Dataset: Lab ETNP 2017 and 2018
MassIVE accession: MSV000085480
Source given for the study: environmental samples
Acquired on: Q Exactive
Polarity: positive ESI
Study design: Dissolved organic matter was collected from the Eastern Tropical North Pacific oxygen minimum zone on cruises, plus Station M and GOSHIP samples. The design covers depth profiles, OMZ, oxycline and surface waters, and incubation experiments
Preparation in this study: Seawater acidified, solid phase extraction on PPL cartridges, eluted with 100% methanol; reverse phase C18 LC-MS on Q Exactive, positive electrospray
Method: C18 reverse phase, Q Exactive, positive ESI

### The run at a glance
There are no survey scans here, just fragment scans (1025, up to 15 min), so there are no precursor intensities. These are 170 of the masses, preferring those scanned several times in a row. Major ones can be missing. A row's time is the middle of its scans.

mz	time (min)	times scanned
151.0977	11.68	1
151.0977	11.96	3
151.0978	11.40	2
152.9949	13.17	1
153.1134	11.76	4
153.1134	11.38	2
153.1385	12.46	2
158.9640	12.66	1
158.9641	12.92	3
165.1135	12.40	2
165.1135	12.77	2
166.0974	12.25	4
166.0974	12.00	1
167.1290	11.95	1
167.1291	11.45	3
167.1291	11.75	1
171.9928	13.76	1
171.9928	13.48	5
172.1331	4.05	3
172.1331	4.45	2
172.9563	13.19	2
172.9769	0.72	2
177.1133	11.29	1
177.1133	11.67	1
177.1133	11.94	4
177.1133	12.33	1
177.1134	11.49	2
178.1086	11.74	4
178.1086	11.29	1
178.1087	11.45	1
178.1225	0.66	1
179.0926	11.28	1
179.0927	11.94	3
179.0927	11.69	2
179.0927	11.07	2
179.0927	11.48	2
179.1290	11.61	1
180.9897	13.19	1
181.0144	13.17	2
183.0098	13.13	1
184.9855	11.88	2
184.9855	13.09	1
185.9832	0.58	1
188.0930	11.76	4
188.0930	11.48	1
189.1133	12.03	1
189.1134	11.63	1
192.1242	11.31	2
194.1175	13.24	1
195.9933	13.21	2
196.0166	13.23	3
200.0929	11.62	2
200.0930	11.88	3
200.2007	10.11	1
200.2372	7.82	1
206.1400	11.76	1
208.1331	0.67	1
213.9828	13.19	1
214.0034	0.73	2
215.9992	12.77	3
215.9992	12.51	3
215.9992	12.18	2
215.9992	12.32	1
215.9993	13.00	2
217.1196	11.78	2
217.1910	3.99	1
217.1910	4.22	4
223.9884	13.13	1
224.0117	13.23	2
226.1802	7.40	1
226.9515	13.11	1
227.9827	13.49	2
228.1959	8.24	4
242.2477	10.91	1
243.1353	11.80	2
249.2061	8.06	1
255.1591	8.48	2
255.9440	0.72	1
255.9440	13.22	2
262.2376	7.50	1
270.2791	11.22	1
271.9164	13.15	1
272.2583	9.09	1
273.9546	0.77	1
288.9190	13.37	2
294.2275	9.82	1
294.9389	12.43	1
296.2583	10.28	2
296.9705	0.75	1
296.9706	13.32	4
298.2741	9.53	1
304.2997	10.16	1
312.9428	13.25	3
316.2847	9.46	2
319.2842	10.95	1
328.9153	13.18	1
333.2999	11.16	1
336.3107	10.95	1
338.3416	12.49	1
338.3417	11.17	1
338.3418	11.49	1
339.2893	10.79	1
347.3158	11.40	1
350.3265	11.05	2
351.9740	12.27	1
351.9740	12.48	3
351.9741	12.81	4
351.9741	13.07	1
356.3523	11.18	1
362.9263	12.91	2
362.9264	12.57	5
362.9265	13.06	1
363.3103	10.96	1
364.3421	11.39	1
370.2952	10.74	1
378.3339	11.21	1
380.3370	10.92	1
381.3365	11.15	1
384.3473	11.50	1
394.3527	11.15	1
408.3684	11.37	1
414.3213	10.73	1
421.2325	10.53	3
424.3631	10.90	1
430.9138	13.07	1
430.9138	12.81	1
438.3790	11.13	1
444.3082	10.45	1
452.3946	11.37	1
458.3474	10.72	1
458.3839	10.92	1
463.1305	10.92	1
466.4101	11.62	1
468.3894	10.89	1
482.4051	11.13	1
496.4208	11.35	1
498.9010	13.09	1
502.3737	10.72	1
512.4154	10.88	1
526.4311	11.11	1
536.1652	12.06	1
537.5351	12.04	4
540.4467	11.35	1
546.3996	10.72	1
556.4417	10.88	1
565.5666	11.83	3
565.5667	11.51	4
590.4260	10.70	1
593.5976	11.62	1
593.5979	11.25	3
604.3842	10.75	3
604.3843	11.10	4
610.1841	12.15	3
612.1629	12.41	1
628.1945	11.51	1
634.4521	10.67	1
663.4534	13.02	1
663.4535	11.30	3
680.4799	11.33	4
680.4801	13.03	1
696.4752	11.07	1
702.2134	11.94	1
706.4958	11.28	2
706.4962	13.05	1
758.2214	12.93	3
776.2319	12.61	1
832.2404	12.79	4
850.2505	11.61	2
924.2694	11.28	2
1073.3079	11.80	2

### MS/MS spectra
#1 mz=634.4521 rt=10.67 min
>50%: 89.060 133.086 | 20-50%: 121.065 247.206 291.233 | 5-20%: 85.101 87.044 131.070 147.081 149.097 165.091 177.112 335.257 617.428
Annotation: Formula C33H60O10, ion [M+NH4]+. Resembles Nonoxynol-9 (CCCCCCCCCc1ccc(OCCOCCOCCOCCOCCOCCOCCOCCOCCO)cc1) but not peak for peak; possibly an isomer.
Peak assignments: 85.101 C6H13+ | 87.044 C4H7O2+ | 89.060 C4H9O2+ | 121.065 C8H9O+ | 131.070 C6H11O3+ | 133.086 C6H13O3+ | 147.081 C10H11O+ | 149.097 C10H13O+ | 165.091 C10H13O2+ | 177.112 C8H17O4+ | 247.206 C17H27O+ | 291.233 C19H31O2+ | 335.257 C21H35O3+ | 617.428 C33H61O10+ (NH3 lost)

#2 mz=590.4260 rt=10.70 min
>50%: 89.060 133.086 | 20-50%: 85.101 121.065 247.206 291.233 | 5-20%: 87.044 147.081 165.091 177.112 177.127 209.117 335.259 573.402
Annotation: Tentatively CCCCCCCCCc1ccc(OCCOCCOCCOCCOCCOCCOCCOCCO)cc1 or a related isomer (C31H56O9, [M+NH4]+).
Ranked candidates for C31H56O9 [M+NH4]+: CCCCCCCCCc1ccc(OCCOCCOCCOCCOCCOCCOCCOCCO)cc1, p=30% | CCCCCCC(C)(C)c1ccc(OCCOCCOCCOCCOCCOCCOCCOCCO)cc1, p=20% | not listed, p=50%
Peak assignments: 85.101 C6H13+ | 87.044 C4H7O2+ | 121.065 C8H9O+ | 147.081 C10H11O+ | 165.091 C10H13O2+ | 177.127 C12H17O+ | 209.117 C12H17O3+ | 247.206 C17H27O+ | 291.233 C19H31O2+

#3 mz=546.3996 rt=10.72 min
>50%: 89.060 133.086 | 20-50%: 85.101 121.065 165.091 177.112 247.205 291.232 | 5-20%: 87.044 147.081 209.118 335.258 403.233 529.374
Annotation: Tentatively CCCCCCCCCc1ccc(OCCOCCOCCOCCOCCOCCOCCO)cc1 or a related isomer (C29H52O8, [M+NH4]+). Likely class: Benzene and substituted derivatives.
Ranked candidates for C29H52O8 [M+NH4]+: CCCCCCCCCc1ccc(OCCOCCOCCOCCOCCOCCOCCO)cc1, p=22% | CCCCCCC(C)(C)c1ccc(OCCOCCOCCOCCOCCOCCOCCO)cc1, p=18% | not listed, p=60%
Peak assignments: 85.101 C6H13+ | 87.044 C4H7O2+ | 121.065 C8H9O+ | 147.081 C10H11O+ | 165.091 C10H13O2+ | 209.118 C12H17O3+ | 247.205 C17H27O+ | 291.232 C19H31O2+ | 403.233 C20H35O8+ | 529.374 C29H53O8+ (NH3 lost)

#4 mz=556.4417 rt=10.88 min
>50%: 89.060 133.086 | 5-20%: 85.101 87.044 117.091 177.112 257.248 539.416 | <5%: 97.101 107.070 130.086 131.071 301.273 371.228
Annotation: Tentatively Octaethylene glycol monododecyl ether, CCCCCCCCCCCCOCCOCCOCCOCCOCCOCCOCCOCCO or a related isomer (C28H58O9, [M+NH4]+).
Peak assignments: 85.101 C6H13+ | 87.044 C4H7O2+ | 89.060 C4H9O2+ | 97.101 C7H13+ | 117.091 C6H13O2+ | 133.086 C6H13O3+ | 177.112 C8H17O4+ | 257.248 C16H33O2+ | 539.416 C28H59O9+ (NH3 lost)

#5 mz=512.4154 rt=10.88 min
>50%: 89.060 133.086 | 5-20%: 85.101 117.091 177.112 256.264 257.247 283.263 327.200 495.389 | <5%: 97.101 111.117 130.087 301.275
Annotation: Tentatively Dodecylheptaglycol, CCCCCCCCCCCCOCCOCCOCCOCCOCCOCCOCCO or a related isomer (C26H54O8, [M+NH4]+).
Peak assignments: 85.101 C6H13+ | 89.060 C4H9O2+ | 97.101 C7H13+ | 111.117 C8H15+ | 117.091 C6H13O2+ | 133.086 C6H13O3+ | 177.112 C8H17O4+ | 256.264 C16H34NO+ | 257.247 C16H33O2+ | 495.389 C26H55O8+ (NH3 lost)

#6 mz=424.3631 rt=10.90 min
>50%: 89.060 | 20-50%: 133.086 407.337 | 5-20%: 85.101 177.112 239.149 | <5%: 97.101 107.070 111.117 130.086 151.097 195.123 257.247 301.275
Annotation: [M+NH4]+ of C22H46O6; probably Laureth-5, CCCCCCCCCCCCOCCOCCOCCOCCOCCO or a near isomer. Likely class: Organooxygen compounds.
Peak assignments: 85.101 C6H13+ | 107.070 C4H11O3+ | 239.149 C10H23O6+ | 407.337 C22H47O6+ (NH3 lost)

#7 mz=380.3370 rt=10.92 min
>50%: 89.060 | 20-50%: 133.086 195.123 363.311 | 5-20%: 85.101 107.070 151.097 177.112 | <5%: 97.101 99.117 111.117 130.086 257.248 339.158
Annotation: [M+NH4]+ of C20H42O5; probably 3,6,9,12-Tetraoxatetracosan-1-ol, CCCCCCCCCCCCOCCOCCOCCOCCO or a near isomer.
Peak assignments: 85.101 C6H13+ | 107.070 C4H11O3+ | 151.097 C6H15O4+ | 195.123 C8H19O5+ | 363.311 C20H43O5+ (NH3 lost)

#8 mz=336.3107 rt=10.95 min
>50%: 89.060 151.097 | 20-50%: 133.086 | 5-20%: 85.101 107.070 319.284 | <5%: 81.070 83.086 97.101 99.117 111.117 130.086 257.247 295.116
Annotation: [M+NH4]+ of C18H38O4; probably Triethylene Glycol Monododecyl Ether, CCCCCCCCCCCCOCCOCCOCCO or a near isomer.
Peak assignments: 85.101 C6H13+ | 107.070 C4H11O3+ | 151.097 C6H15O4+ | 319.284 C18H39O4+ (NH3 lost)

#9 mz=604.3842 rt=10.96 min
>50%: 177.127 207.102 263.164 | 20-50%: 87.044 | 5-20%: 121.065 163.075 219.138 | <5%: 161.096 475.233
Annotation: [M+NH4]+ of C34H50O8, probably Cc1cc(CCC(=O)OCCOCCOCCOC(=O)CCc2cc(C)c(O)c(C(C)(C)C)c2)cc(C(C)(C)C)c1O.
Ranked candidates for C34H50O8 [M+NH4]+: Cc1cc(CCC(=O)OCCOCCOCCOC(=O)CCc2cc(C)c(O)c(C(C)(C)C)c2)cc(C(C)(C)C)c1O, p=85% | not listed, p=15%
Peak assignments: 87.044 C4H7O2+ | 121.065 C8H9O+ | 163.075 C10H11O2+ | 177.127 C12H17O+ (*Cc1cc(C)c(O)c(C(C)(C)C)c1) | 207.102 C12H15O3+ | 219.138 C14H19O2+ (*C(=O)CCc1cc(C)c(O)c(C(C)(C)C)c1) | 263.164 C16H23O3+ (*CCOC(=O)CCc1cc(C)c(O)c(C(C)(C)C)c1)

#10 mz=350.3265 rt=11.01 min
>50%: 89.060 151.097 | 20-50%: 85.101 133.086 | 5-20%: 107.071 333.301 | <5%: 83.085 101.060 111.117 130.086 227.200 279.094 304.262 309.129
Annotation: Tentatively 2-[2-(2-tridecoxyethoxy)ethoxy]ethanol, CCCCCCCCCCCCCOCCOCCOCCO or a related isomer (C19H40O4, [M+NH4]+).
Peak assignments: 85.101 C6H13+ | 107.071 C4H11O3+ | 151.097 C6H15O4+

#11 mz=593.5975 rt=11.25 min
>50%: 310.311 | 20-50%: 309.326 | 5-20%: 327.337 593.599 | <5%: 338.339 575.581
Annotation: [M+H]+ of C38H76N2O2; probably CCCCCCCCCCCCCCCCCC(=O)NCCNC(=O)CCCCCCCCCCCCCCCCC or a near isomer.
Peak assignments: 309.326 C20H41N2+ | 310.311 C20H40NO+ | 327.337 C20H43N2O+ | 593.599 C38H77N2O2+ (precursor)

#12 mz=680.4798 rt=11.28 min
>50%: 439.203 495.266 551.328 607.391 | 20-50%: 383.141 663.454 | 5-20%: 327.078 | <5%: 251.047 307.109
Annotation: [M+NH4]+ of C42H63O4P, probably Tris(2,4-di-tert-butylphenyl)phosphate, CC(C)(C)c1ccc(OP(=O)(Oc2ccc(C(C)(C)C)cc2C(C)(C)C)Oc2ccc(C(C)(C)C)cc2C(C)(C)C)c(C(C)(C)C)c1.
Ranked candidates for C42H63O4P [M+NH4]+: Tris(2,4-di-tert-butylphenyl)phosphate, CC(C)(C)c1ccc(OP(=O)(Oc2ccc(C(C)(C)C)cc2C(C)(C)C)Oc2ccc(C(C)(C)C)cc2C(C)(C)C)c(C(C)(C)C)c1, p=84% | not listed, p=16%
Peak assignments: 327.078 C18H16O4P+ | 383.141 C22H24O4P+ | 439.203 C26H32O4P+ | 495.266 C30H40O4P+ | 551.328 C34H48O4P+ | 607.391 C38H56O4P+ (C4H11N lost) | 663.454 C42H64O4P+ (NH3 lost)

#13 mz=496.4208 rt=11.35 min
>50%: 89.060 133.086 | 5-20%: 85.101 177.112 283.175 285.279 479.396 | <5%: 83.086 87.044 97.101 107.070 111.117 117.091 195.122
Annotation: Tentatively 3,6,9,12,15,18-Hexaoxadotriacontan-1-ol, CCCCCCCCCCCCCCOCCOCCOCCOCCOCCOCCO or a related isomer (C26H54O7, [M+NH4]+). Likely class: Organooxygen compounds.
Peak assignments: 85.101 C6H13+ | 97.101 C7H13+ | 283.175 C12H27O7+ | 479.396 C26H55O7+ (NH3 lost)

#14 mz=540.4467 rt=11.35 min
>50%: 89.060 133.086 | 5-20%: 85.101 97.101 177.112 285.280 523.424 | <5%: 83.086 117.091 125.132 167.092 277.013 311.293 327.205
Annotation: Tentatively CCCCCCCCCCCCCCOCCOCCOCCOCCOCCOCCOCCO or a related isomer (C28H58O8, [M+NH4]+).
Peak assignments: 85.101 C6H13+ | 97.101 C7H13+ | 117.091 C6H13O2+ | 285.280 C18H37O2+

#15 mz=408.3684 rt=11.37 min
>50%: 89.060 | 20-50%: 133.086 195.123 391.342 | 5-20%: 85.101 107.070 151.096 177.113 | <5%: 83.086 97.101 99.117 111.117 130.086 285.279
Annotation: Tentatively 2-[2-[2-(2-tetradecoxyethoxy)ethoxy]ethoxy]ethanol, CCCCCCCCCCCCCCOCCOCCOCCOCCO or a related isomer (C22H46O5, [M+NH4]+).
Peak assignments: 85.101 C6H13+ | 107.070 C4H11O3+ | 151.096 C6H15O4+ | 195.123 C8H19O5+ | 391.342 C22H47O5+ (NH3 lost)

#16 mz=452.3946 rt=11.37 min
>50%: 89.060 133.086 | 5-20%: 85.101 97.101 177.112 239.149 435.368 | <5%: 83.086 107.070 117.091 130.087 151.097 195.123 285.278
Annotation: [M+NH4]+ of C24H50O6; probably CCCCCCCCCCCCCCOCCOCCOCCOCCOCCO or a near isomer.
Peak assignments: 85.101 C6H13+ | 97.101 C7H13+ | 151.097 C6H15O4+ | 239.149 C10H23O6+ | 435.368 C24H51O6+ (NH3 lost)

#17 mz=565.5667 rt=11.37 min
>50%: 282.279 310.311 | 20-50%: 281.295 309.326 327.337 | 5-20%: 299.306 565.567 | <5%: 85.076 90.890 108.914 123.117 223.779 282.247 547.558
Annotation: [M+H]+ of C36H72N2O2; probably N-[2-(hexadecanoylamino)ethyl]octadecanamide, CCCCCCCCCCCCCCCCCC(=O)NCCNC(=O)CCCCCCCCCCCCCCC or a near isomer.
Peak assignments: 281.295 C18H37N2+ | 282.279 C18H36NO+ | 299.306 C18H39N2O+ | 309.326 C20H41N2+ | 310.311 C20H40NO+ | 327.337 C20H43N2O+ | 565.567 C36H73N2O2+ (precursor)

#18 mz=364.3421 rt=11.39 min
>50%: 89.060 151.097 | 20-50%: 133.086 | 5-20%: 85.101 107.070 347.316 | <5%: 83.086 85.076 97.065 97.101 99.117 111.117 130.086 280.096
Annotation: Tentatively 2-[2-(2-tetradecoxyethoxy)ethoxy]ethanol, CCCCCCCCCCCCCCOCCOCCOCCO or a related isomer (C20H42O4, [M+NH4]+). Likely class: Organooxygen compounds.
Peak assignments: 85.101 C6H13+ | 107.070 C4H11O3+ | 151.097 C6H15O4+ | 347.316 C20H43O4+ (NH3 lost)

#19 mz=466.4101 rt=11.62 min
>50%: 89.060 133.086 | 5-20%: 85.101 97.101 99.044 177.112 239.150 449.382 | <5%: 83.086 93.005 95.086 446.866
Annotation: Tentatively CCCCCCCCCCCCCCCOCCOCCOCCOCCOCCO or a related isomer (C25H52O6, [M+NH4]+). Likely class: Organooxygen compounds.
Peak assignments: 83.086 C6H11+ | 85.101 C6H13+ | 97.101 C7H13+ | 99.044 C5H7O2+ | 239.150 C10H23O6+

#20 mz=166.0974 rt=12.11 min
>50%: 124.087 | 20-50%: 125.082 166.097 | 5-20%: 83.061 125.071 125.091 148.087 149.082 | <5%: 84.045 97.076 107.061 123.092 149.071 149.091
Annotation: Ion C8H12N3O+, likely [M+H]+ of C8H11N3O; structure open.
Ranked candidates for C8H11N3O [M+H]+: N-(2,5-dimethylpyrimidin-4-yl)acetamide, CC(=O)Nc1nc(C)ncc1C (in silico), p=9% | CC(=O)Nc1cnc(C)nc1C (in silico), p=4% | CC(=O)Nc1nc(C)cnc1C (in silico), p=4% | not listed, p=83%
Peak assignments: 83.061 C4H7N2+ (C4H5NO lost) | 107.061 C6H7N2+ (C2H5NO lost) | 123.092 C7H11N2+ (HNCO lost) | 124.087 C6H10N3+ (C2H2O lost) | 125.071 C6H9N2O+ (C2H3N lost) | 148.087 C8H10N3+ (H2O lost) | 166.097 C8H12N3O+ (precursor)

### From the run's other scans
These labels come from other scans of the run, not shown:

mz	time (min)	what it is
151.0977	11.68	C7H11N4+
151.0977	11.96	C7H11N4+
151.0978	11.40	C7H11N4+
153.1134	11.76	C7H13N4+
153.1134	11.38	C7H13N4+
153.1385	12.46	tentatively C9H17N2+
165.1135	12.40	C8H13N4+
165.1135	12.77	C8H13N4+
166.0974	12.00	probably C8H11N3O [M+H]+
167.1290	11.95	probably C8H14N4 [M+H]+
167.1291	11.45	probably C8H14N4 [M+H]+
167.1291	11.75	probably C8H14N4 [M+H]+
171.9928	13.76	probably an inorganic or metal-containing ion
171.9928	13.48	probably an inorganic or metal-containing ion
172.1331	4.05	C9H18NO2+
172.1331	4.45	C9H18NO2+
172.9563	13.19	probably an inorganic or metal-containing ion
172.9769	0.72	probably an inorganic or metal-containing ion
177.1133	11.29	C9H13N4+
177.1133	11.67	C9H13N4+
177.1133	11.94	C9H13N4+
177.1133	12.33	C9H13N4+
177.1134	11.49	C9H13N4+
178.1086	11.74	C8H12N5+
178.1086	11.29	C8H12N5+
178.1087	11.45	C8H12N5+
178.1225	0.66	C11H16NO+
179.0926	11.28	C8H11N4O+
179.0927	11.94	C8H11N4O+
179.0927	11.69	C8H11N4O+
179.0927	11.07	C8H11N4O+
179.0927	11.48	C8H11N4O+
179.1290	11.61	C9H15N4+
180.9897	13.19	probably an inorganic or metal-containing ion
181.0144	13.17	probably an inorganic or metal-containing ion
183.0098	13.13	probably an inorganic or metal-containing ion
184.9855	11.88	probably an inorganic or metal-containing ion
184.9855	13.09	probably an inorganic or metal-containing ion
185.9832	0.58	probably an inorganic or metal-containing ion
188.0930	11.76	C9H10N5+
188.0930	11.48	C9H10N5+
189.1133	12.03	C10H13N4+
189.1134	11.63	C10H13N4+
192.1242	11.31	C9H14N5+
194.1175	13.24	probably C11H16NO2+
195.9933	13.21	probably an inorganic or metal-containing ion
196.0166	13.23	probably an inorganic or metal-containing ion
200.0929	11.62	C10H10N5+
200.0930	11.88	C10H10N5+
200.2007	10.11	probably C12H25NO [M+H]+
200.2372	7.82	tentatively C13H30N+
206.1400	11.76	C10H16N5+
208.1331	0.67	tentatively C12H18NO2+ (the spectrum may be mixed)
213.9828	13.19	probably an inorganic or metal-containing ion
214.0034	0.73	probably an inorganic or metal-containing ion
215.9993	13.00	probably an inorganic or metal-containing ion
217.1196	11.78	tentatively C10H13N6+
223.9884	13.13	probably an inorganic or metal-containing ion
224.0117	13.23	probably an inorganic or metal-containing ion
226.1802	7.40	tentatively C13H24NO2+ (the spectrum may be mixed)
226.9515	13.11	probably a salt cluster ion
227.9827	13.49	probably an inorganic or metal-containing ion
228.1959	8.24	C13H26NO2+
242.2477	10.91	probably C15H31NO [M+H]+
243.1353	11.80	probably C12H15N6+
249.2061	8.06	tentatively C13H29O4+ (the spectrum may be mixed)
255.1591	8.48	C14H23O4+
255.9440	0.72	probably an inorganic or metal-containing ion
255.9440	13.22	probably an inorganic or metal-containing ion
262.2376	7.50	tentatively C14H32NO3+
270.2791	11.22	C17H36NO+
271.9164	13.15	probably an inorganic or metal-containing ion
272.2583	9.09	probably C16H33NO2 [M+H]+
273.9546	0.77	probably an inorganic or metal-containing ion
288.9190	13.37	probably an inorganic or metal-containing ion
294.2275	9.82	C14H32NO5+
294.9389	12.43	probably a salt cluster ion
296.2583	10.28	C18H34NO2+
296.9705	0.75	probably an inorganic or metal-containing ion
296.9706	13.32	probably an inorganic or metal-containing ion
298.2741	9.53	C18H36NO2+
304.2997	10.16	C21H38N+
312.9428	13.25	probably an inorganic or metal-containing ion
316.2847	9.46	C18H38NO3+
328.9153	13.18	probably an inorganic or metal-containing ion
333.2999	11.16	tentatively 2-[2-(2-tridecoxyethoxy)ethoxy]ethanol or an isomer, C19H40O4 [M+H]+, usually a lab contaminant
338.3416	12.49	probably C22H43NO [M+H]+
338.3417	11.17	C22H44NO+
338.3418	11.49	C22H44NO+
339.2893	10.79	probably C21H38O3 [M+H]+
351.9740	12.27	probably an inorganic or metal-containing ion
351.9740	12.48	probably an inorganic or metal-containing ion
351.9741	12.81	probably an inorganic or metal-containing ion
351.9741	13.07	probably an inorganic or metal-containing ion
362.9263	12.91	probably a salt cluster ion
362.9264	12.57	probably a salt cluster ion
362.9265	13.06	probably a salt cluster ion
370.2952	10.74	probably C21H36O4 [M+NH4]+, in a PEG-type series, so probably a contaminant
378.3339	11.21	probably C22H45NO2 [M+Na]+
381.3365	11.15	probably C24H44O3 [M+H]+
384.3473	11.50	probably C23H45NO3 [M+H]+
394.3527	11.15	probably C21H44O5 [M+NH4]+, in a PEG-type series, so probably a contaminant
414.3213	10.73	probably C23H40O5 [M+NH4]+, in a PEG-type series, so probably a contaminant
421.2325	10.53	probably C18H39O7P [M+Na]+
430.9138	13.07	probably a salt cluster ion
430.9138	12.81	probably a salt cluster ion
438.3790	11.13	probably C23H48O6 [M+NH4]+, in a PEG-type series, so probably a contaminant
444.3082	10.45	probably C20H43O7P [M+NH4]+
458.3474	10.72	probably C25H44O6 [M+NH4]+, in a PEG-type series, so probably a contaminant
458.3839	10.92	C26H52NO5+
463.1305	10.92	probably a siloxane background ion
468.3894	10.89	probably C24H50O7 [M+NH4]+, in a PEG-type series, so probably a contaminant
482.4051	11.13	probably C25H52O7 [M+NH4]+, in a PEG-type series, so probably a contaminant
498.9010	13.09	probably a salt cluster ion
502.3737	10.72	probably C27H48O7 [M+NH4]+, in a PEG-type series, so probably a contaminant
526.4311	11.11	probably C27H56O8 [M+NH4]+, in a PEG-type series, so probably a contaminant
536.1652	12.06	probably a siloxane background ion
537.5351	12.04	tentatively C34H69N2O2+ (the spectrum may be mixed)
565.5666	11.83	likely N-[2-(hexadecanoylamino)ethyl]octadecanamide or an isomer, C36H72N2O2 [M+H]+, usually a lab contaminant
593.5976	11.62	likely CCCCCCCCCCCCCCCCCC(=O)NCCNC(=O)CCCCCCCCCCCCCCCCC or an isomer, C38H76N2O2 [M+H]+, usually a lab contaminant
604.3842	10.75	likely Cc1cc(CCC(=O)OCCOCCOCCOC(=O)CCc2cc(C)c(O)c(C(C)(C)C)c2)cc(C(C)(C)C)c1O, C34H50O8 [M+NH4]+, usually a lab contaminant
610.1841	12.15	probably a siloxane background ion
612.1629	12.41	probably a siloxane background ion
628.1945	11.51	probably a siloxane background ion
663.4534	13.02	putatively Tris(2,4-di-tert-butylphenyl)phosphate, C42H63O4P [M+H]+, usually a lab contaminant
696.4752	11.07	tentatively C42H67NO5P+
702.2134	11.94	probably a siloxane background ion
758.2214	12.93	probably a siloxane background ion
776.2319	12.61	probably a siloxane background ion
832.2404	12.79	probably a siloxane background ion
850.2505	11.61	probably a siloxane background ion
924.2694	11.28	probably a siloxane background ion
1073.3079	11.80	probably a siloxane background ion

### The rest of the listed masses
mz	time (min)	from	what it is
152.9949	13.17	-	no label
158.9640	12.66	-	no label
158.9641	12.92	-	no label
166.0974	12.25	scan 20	probably C8H11N3O [M+H]+
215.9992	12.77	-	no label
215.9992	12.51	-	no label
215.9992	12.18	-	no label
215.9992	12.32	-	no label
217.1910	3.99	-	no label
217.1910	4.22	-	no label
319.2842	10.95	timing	probably [M+H]+ of the molecule that gives 336.3107 (likely Triethylene Glycol Monododecyl Ether or an isomer), usually a lab contaminant
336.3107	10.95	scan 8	likely Triethylene Glycol Monododecyl Ether or an isomer, C18H38O4 [M+NH4]+, usually a lab contaminant
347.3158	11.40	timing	probably [M+H]+ of the molecule that gives 364.3421 (tentatively 2-[2-(2-tetradecoxyethoxy)ethoxy]ethanol or an isomer), usually a lab contaminant
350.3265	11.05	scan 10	tentatively 2-[2-(2-tridecoxyethoxy)ethoxy]ethanol or an isomer, C19H40O4 [M+NH4]+, usually a lab contaminant
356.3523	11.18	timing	probably [M+H]+ of the molecule that gives 378.3339 (C22H45NO2)
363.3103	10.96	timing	probably [M+H]+ of the molecule that gives 380.3370 (likely 3,6,9,12-Tetraoxatetracosan-1-ol or an isomer), usually a lab contaminant
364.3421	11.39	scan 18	tentatively 2-[2-(2-tetradecoxyethoxy)ethoxy]ethanol or an isomer, C20H42O4 [M+NH4]+, usually a lab contaminant
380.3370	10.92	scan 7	likely 3,6,9,12-Tetraoxatetracosan-1-ol or an isomer, C20H42O5 [M+NH4]+, usually a lab contaminant
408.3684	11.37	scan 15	tentatively 2-[2-[2-(2-tetradecoxyethoxy)ethoxy]ethoxy]ethanol or an isomer, C22H46O5 [M+NH4]+, usually a lab contaminant
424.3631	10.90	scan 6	likely Laureth-5 or an isomer, C22H46O6 [M+NH4]+, usually a lab contaminant
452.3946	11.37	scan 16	likely CCCCCCCCCCCCCCOCCOCCOCCOCCOCCO or an isomer, C24H50O6 [M+NH4]+, usually a lab contaminant
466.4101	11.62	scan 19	tentatively CCCCCCCCCCCCCCCOCCOCCOCCOCCOCCO or an isomer, C25H52O6 [M+NH4]+, usually a lab contaminant
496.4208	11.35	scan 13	tentatively 3,6,9,12,15,18-Hexaoxadotriacontan-1-ol or an isomer, C26H54O7 [M+NH4]+, usually a lab contaminant
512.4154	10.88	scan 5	tentatively Dodecylheptaglycol or an isomer, C26H54O8 [M+NH4]+, usually a lab contaminant
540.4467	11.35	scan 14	tentatively CCCCCCCCCCCCCCOCCOCCOCCOCCOCCOCCOCCO or an isomer, C28H58O8 [M+NH4]+, usually a lab contaminant
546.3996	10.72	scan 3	tentatively CCCCCCCCCc1ccc(OCCOCCOCCOCCOCCOCCOCCO)cc1 or an isomer, C29H52O8 [M+NH4]+, usually a lab contaminant
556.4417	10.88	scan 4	tentatively Octaethylene glycol monododecyl ether or an isomer, C28H58O9 [M+NH4]+, usually a lab contaminant
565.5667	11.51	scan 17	likely N-[2-(hexadecanoylamino)ethyl]octadecanamide or an isomer, C36H72N2O2 [M+H]+, usually a lab contaminant
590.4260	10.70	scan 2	tentatively CCCCCCCCCc1ccc(OCCOCCOCCOCCOCCOCCOCCOCCO)cc1 or an isomer, C31H56O9 [M+NH4]+, usually a lab contaminant
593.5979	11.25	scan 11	likely CCCCCCCCCCCCCCCCCC(=O)NCCNC(=O)CCCCCCCCCCCCCCCCC or an isomer, C38H76N2O2 [M+H]+, usually a lab contaminant
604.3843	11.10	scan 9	likely Cc1cc(CCC(=O)OCCOCCOCCOC(=O)CCc2cc(C)c(O)c(C(C)(C)C)c2)cc(C(C)(C)C)c1O, C34H50O8 [M+NH4]+, usually a lab contaminant
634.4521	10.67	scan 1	tentatively Nonoxynol-9 or an isomer, C33H60O10 [M+NH4]+, usually a lab contaminant
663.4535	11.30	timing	probably [M+H]+ of the molecule that gives 680.4799 (likely Tris(2,4-di-tert-butylphenyl)phosphate), usually a lab contaminant
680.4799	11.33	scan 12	likely Tris(2,4-di-tert-butylphenyl)phosphate, C42H63O4P [M+NH4]+, usually a lab contaminant
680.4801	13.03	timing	probably [M+NH4]+ of the molecule that gives 663.4534 (putatively Tris(2,4-di-tert-butylphenyl)phosphate), usually a lab contaminant
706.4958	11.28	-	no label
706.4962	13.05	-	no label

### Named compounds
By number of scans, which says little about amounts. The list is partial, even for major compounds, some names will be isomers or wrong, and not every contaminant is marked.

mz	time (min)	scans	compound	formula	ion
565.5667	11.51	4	likely N-[2-(hexadecanoylamino)ethyl]octadecanamide or an isomer, usually a lab contaminant	C36H72N2O2	[M+H]+
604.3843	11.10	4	likely Cc1cc(CCC(=O)OCCOCCOCCOC(=O)CCc2cc(C)c(O)c(C(C)(C)C)c2)cc(C(C)(C)C)c1O, usually a lab contaminant	C34H50O8	[M+NH4]+
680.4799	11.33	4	likely Tris(2,4-di-tert-butylphenyl)phosphate, usually a lab contaminant	C42H63O4P	[M+NH4]+
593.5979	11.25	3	likely CCCCCCCCCCCCCCCCCC(=O)NCCNC(=O)CCCCCCCCCCCCCCCCC or an isomer, usually a lab contaminant	C38H76N2O2	[M+H]+
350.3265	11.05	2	tentatively 2-[2-(2-tridecoxyethoxy)ethoxy]ethanol or an isomer, usually a lab contaminant	C19H40O4	[M+NH4]+
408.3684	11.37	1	tentatively 2-[2-[2-(2-tetradecoxyethoxy)ethoxy]ethoxy]ethanol or an isomer, usually a lab contaminant	C22H46O5	[M+NH4]+
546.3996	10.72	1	tentatively CCCCCCCCCc1ccc(OCCOCCOCCOCCOCCOCCOCCO)cc1 or an isomer, usually a lab contaminant	C29H52O8	[M+NH4]+
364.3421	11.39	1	tentatively 2-[2-(2-tetradecoxyethoxy)ethoxy]ethanol or an isomer, usually a lab contaminant	C20H42O4	[M+NH4]+
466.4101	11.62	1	tentatively CCCCCCCCCCCCCCCOCCOCCOCCOCCOCCO or an isomer, usually a lab contaminant	C25H52O6	[M+NH4]+
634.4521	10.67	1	tentatively Nonoxynol-9 or an isomer, usually a lab contaminant	C33H60O10	[M+NH4]+
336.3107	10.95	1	likely Triethylene Glycol Monododecyl Ether or an isomer, usually a lab contaminant	C18H38O4	[M+NH4]+
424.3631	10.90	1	likely Laureth-5 or an isomer, usually a lab contaminant	C22H46O6	[M+NH4]+
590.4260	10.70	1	tentatively CCCCCCCCCc1ccc(OCCOCCOCCOCCOCCOCCOCCOCCO)cc1 or an isomer, usually a lab contaminant	C31H56O9	[M+NH4]+
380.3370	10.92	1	likely 3,6,9,12-Tetraoxatetracosan-1-ol or an isomer, usually a lab contaminant	C20H42O5	[M+NH4]+
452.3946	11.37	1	likely CCCCCCCCCCCCCCOCCOCCOCCOCCOCCO or an isomer, usually a lab contaminant	C24H50O6	[M+NH4]+
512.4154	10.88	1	tentatively Dodecylheptaglycol or an isomer, usually a lab contaminant	C26H54O8	[M+NH4]+
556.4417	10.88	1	tentatively Octaethylene glycol monododecyl ether or an isomer, usually a lab contaminant	C28H58O9	[M+NH4]+
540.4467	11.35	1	tentatively CCCCCCCCCCCCCCOCCOCCOCCOCCOCCOCCOCCO or an isomer, usually a lab contaminant	C28H58O8	[M+NH4]+
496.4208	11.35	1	tentatively 3,6,9,12,15,18-Hexaoxadotriacontan-1-ol or an isomer, usually a lab contaminant	C26H54O7	[M+NH4]+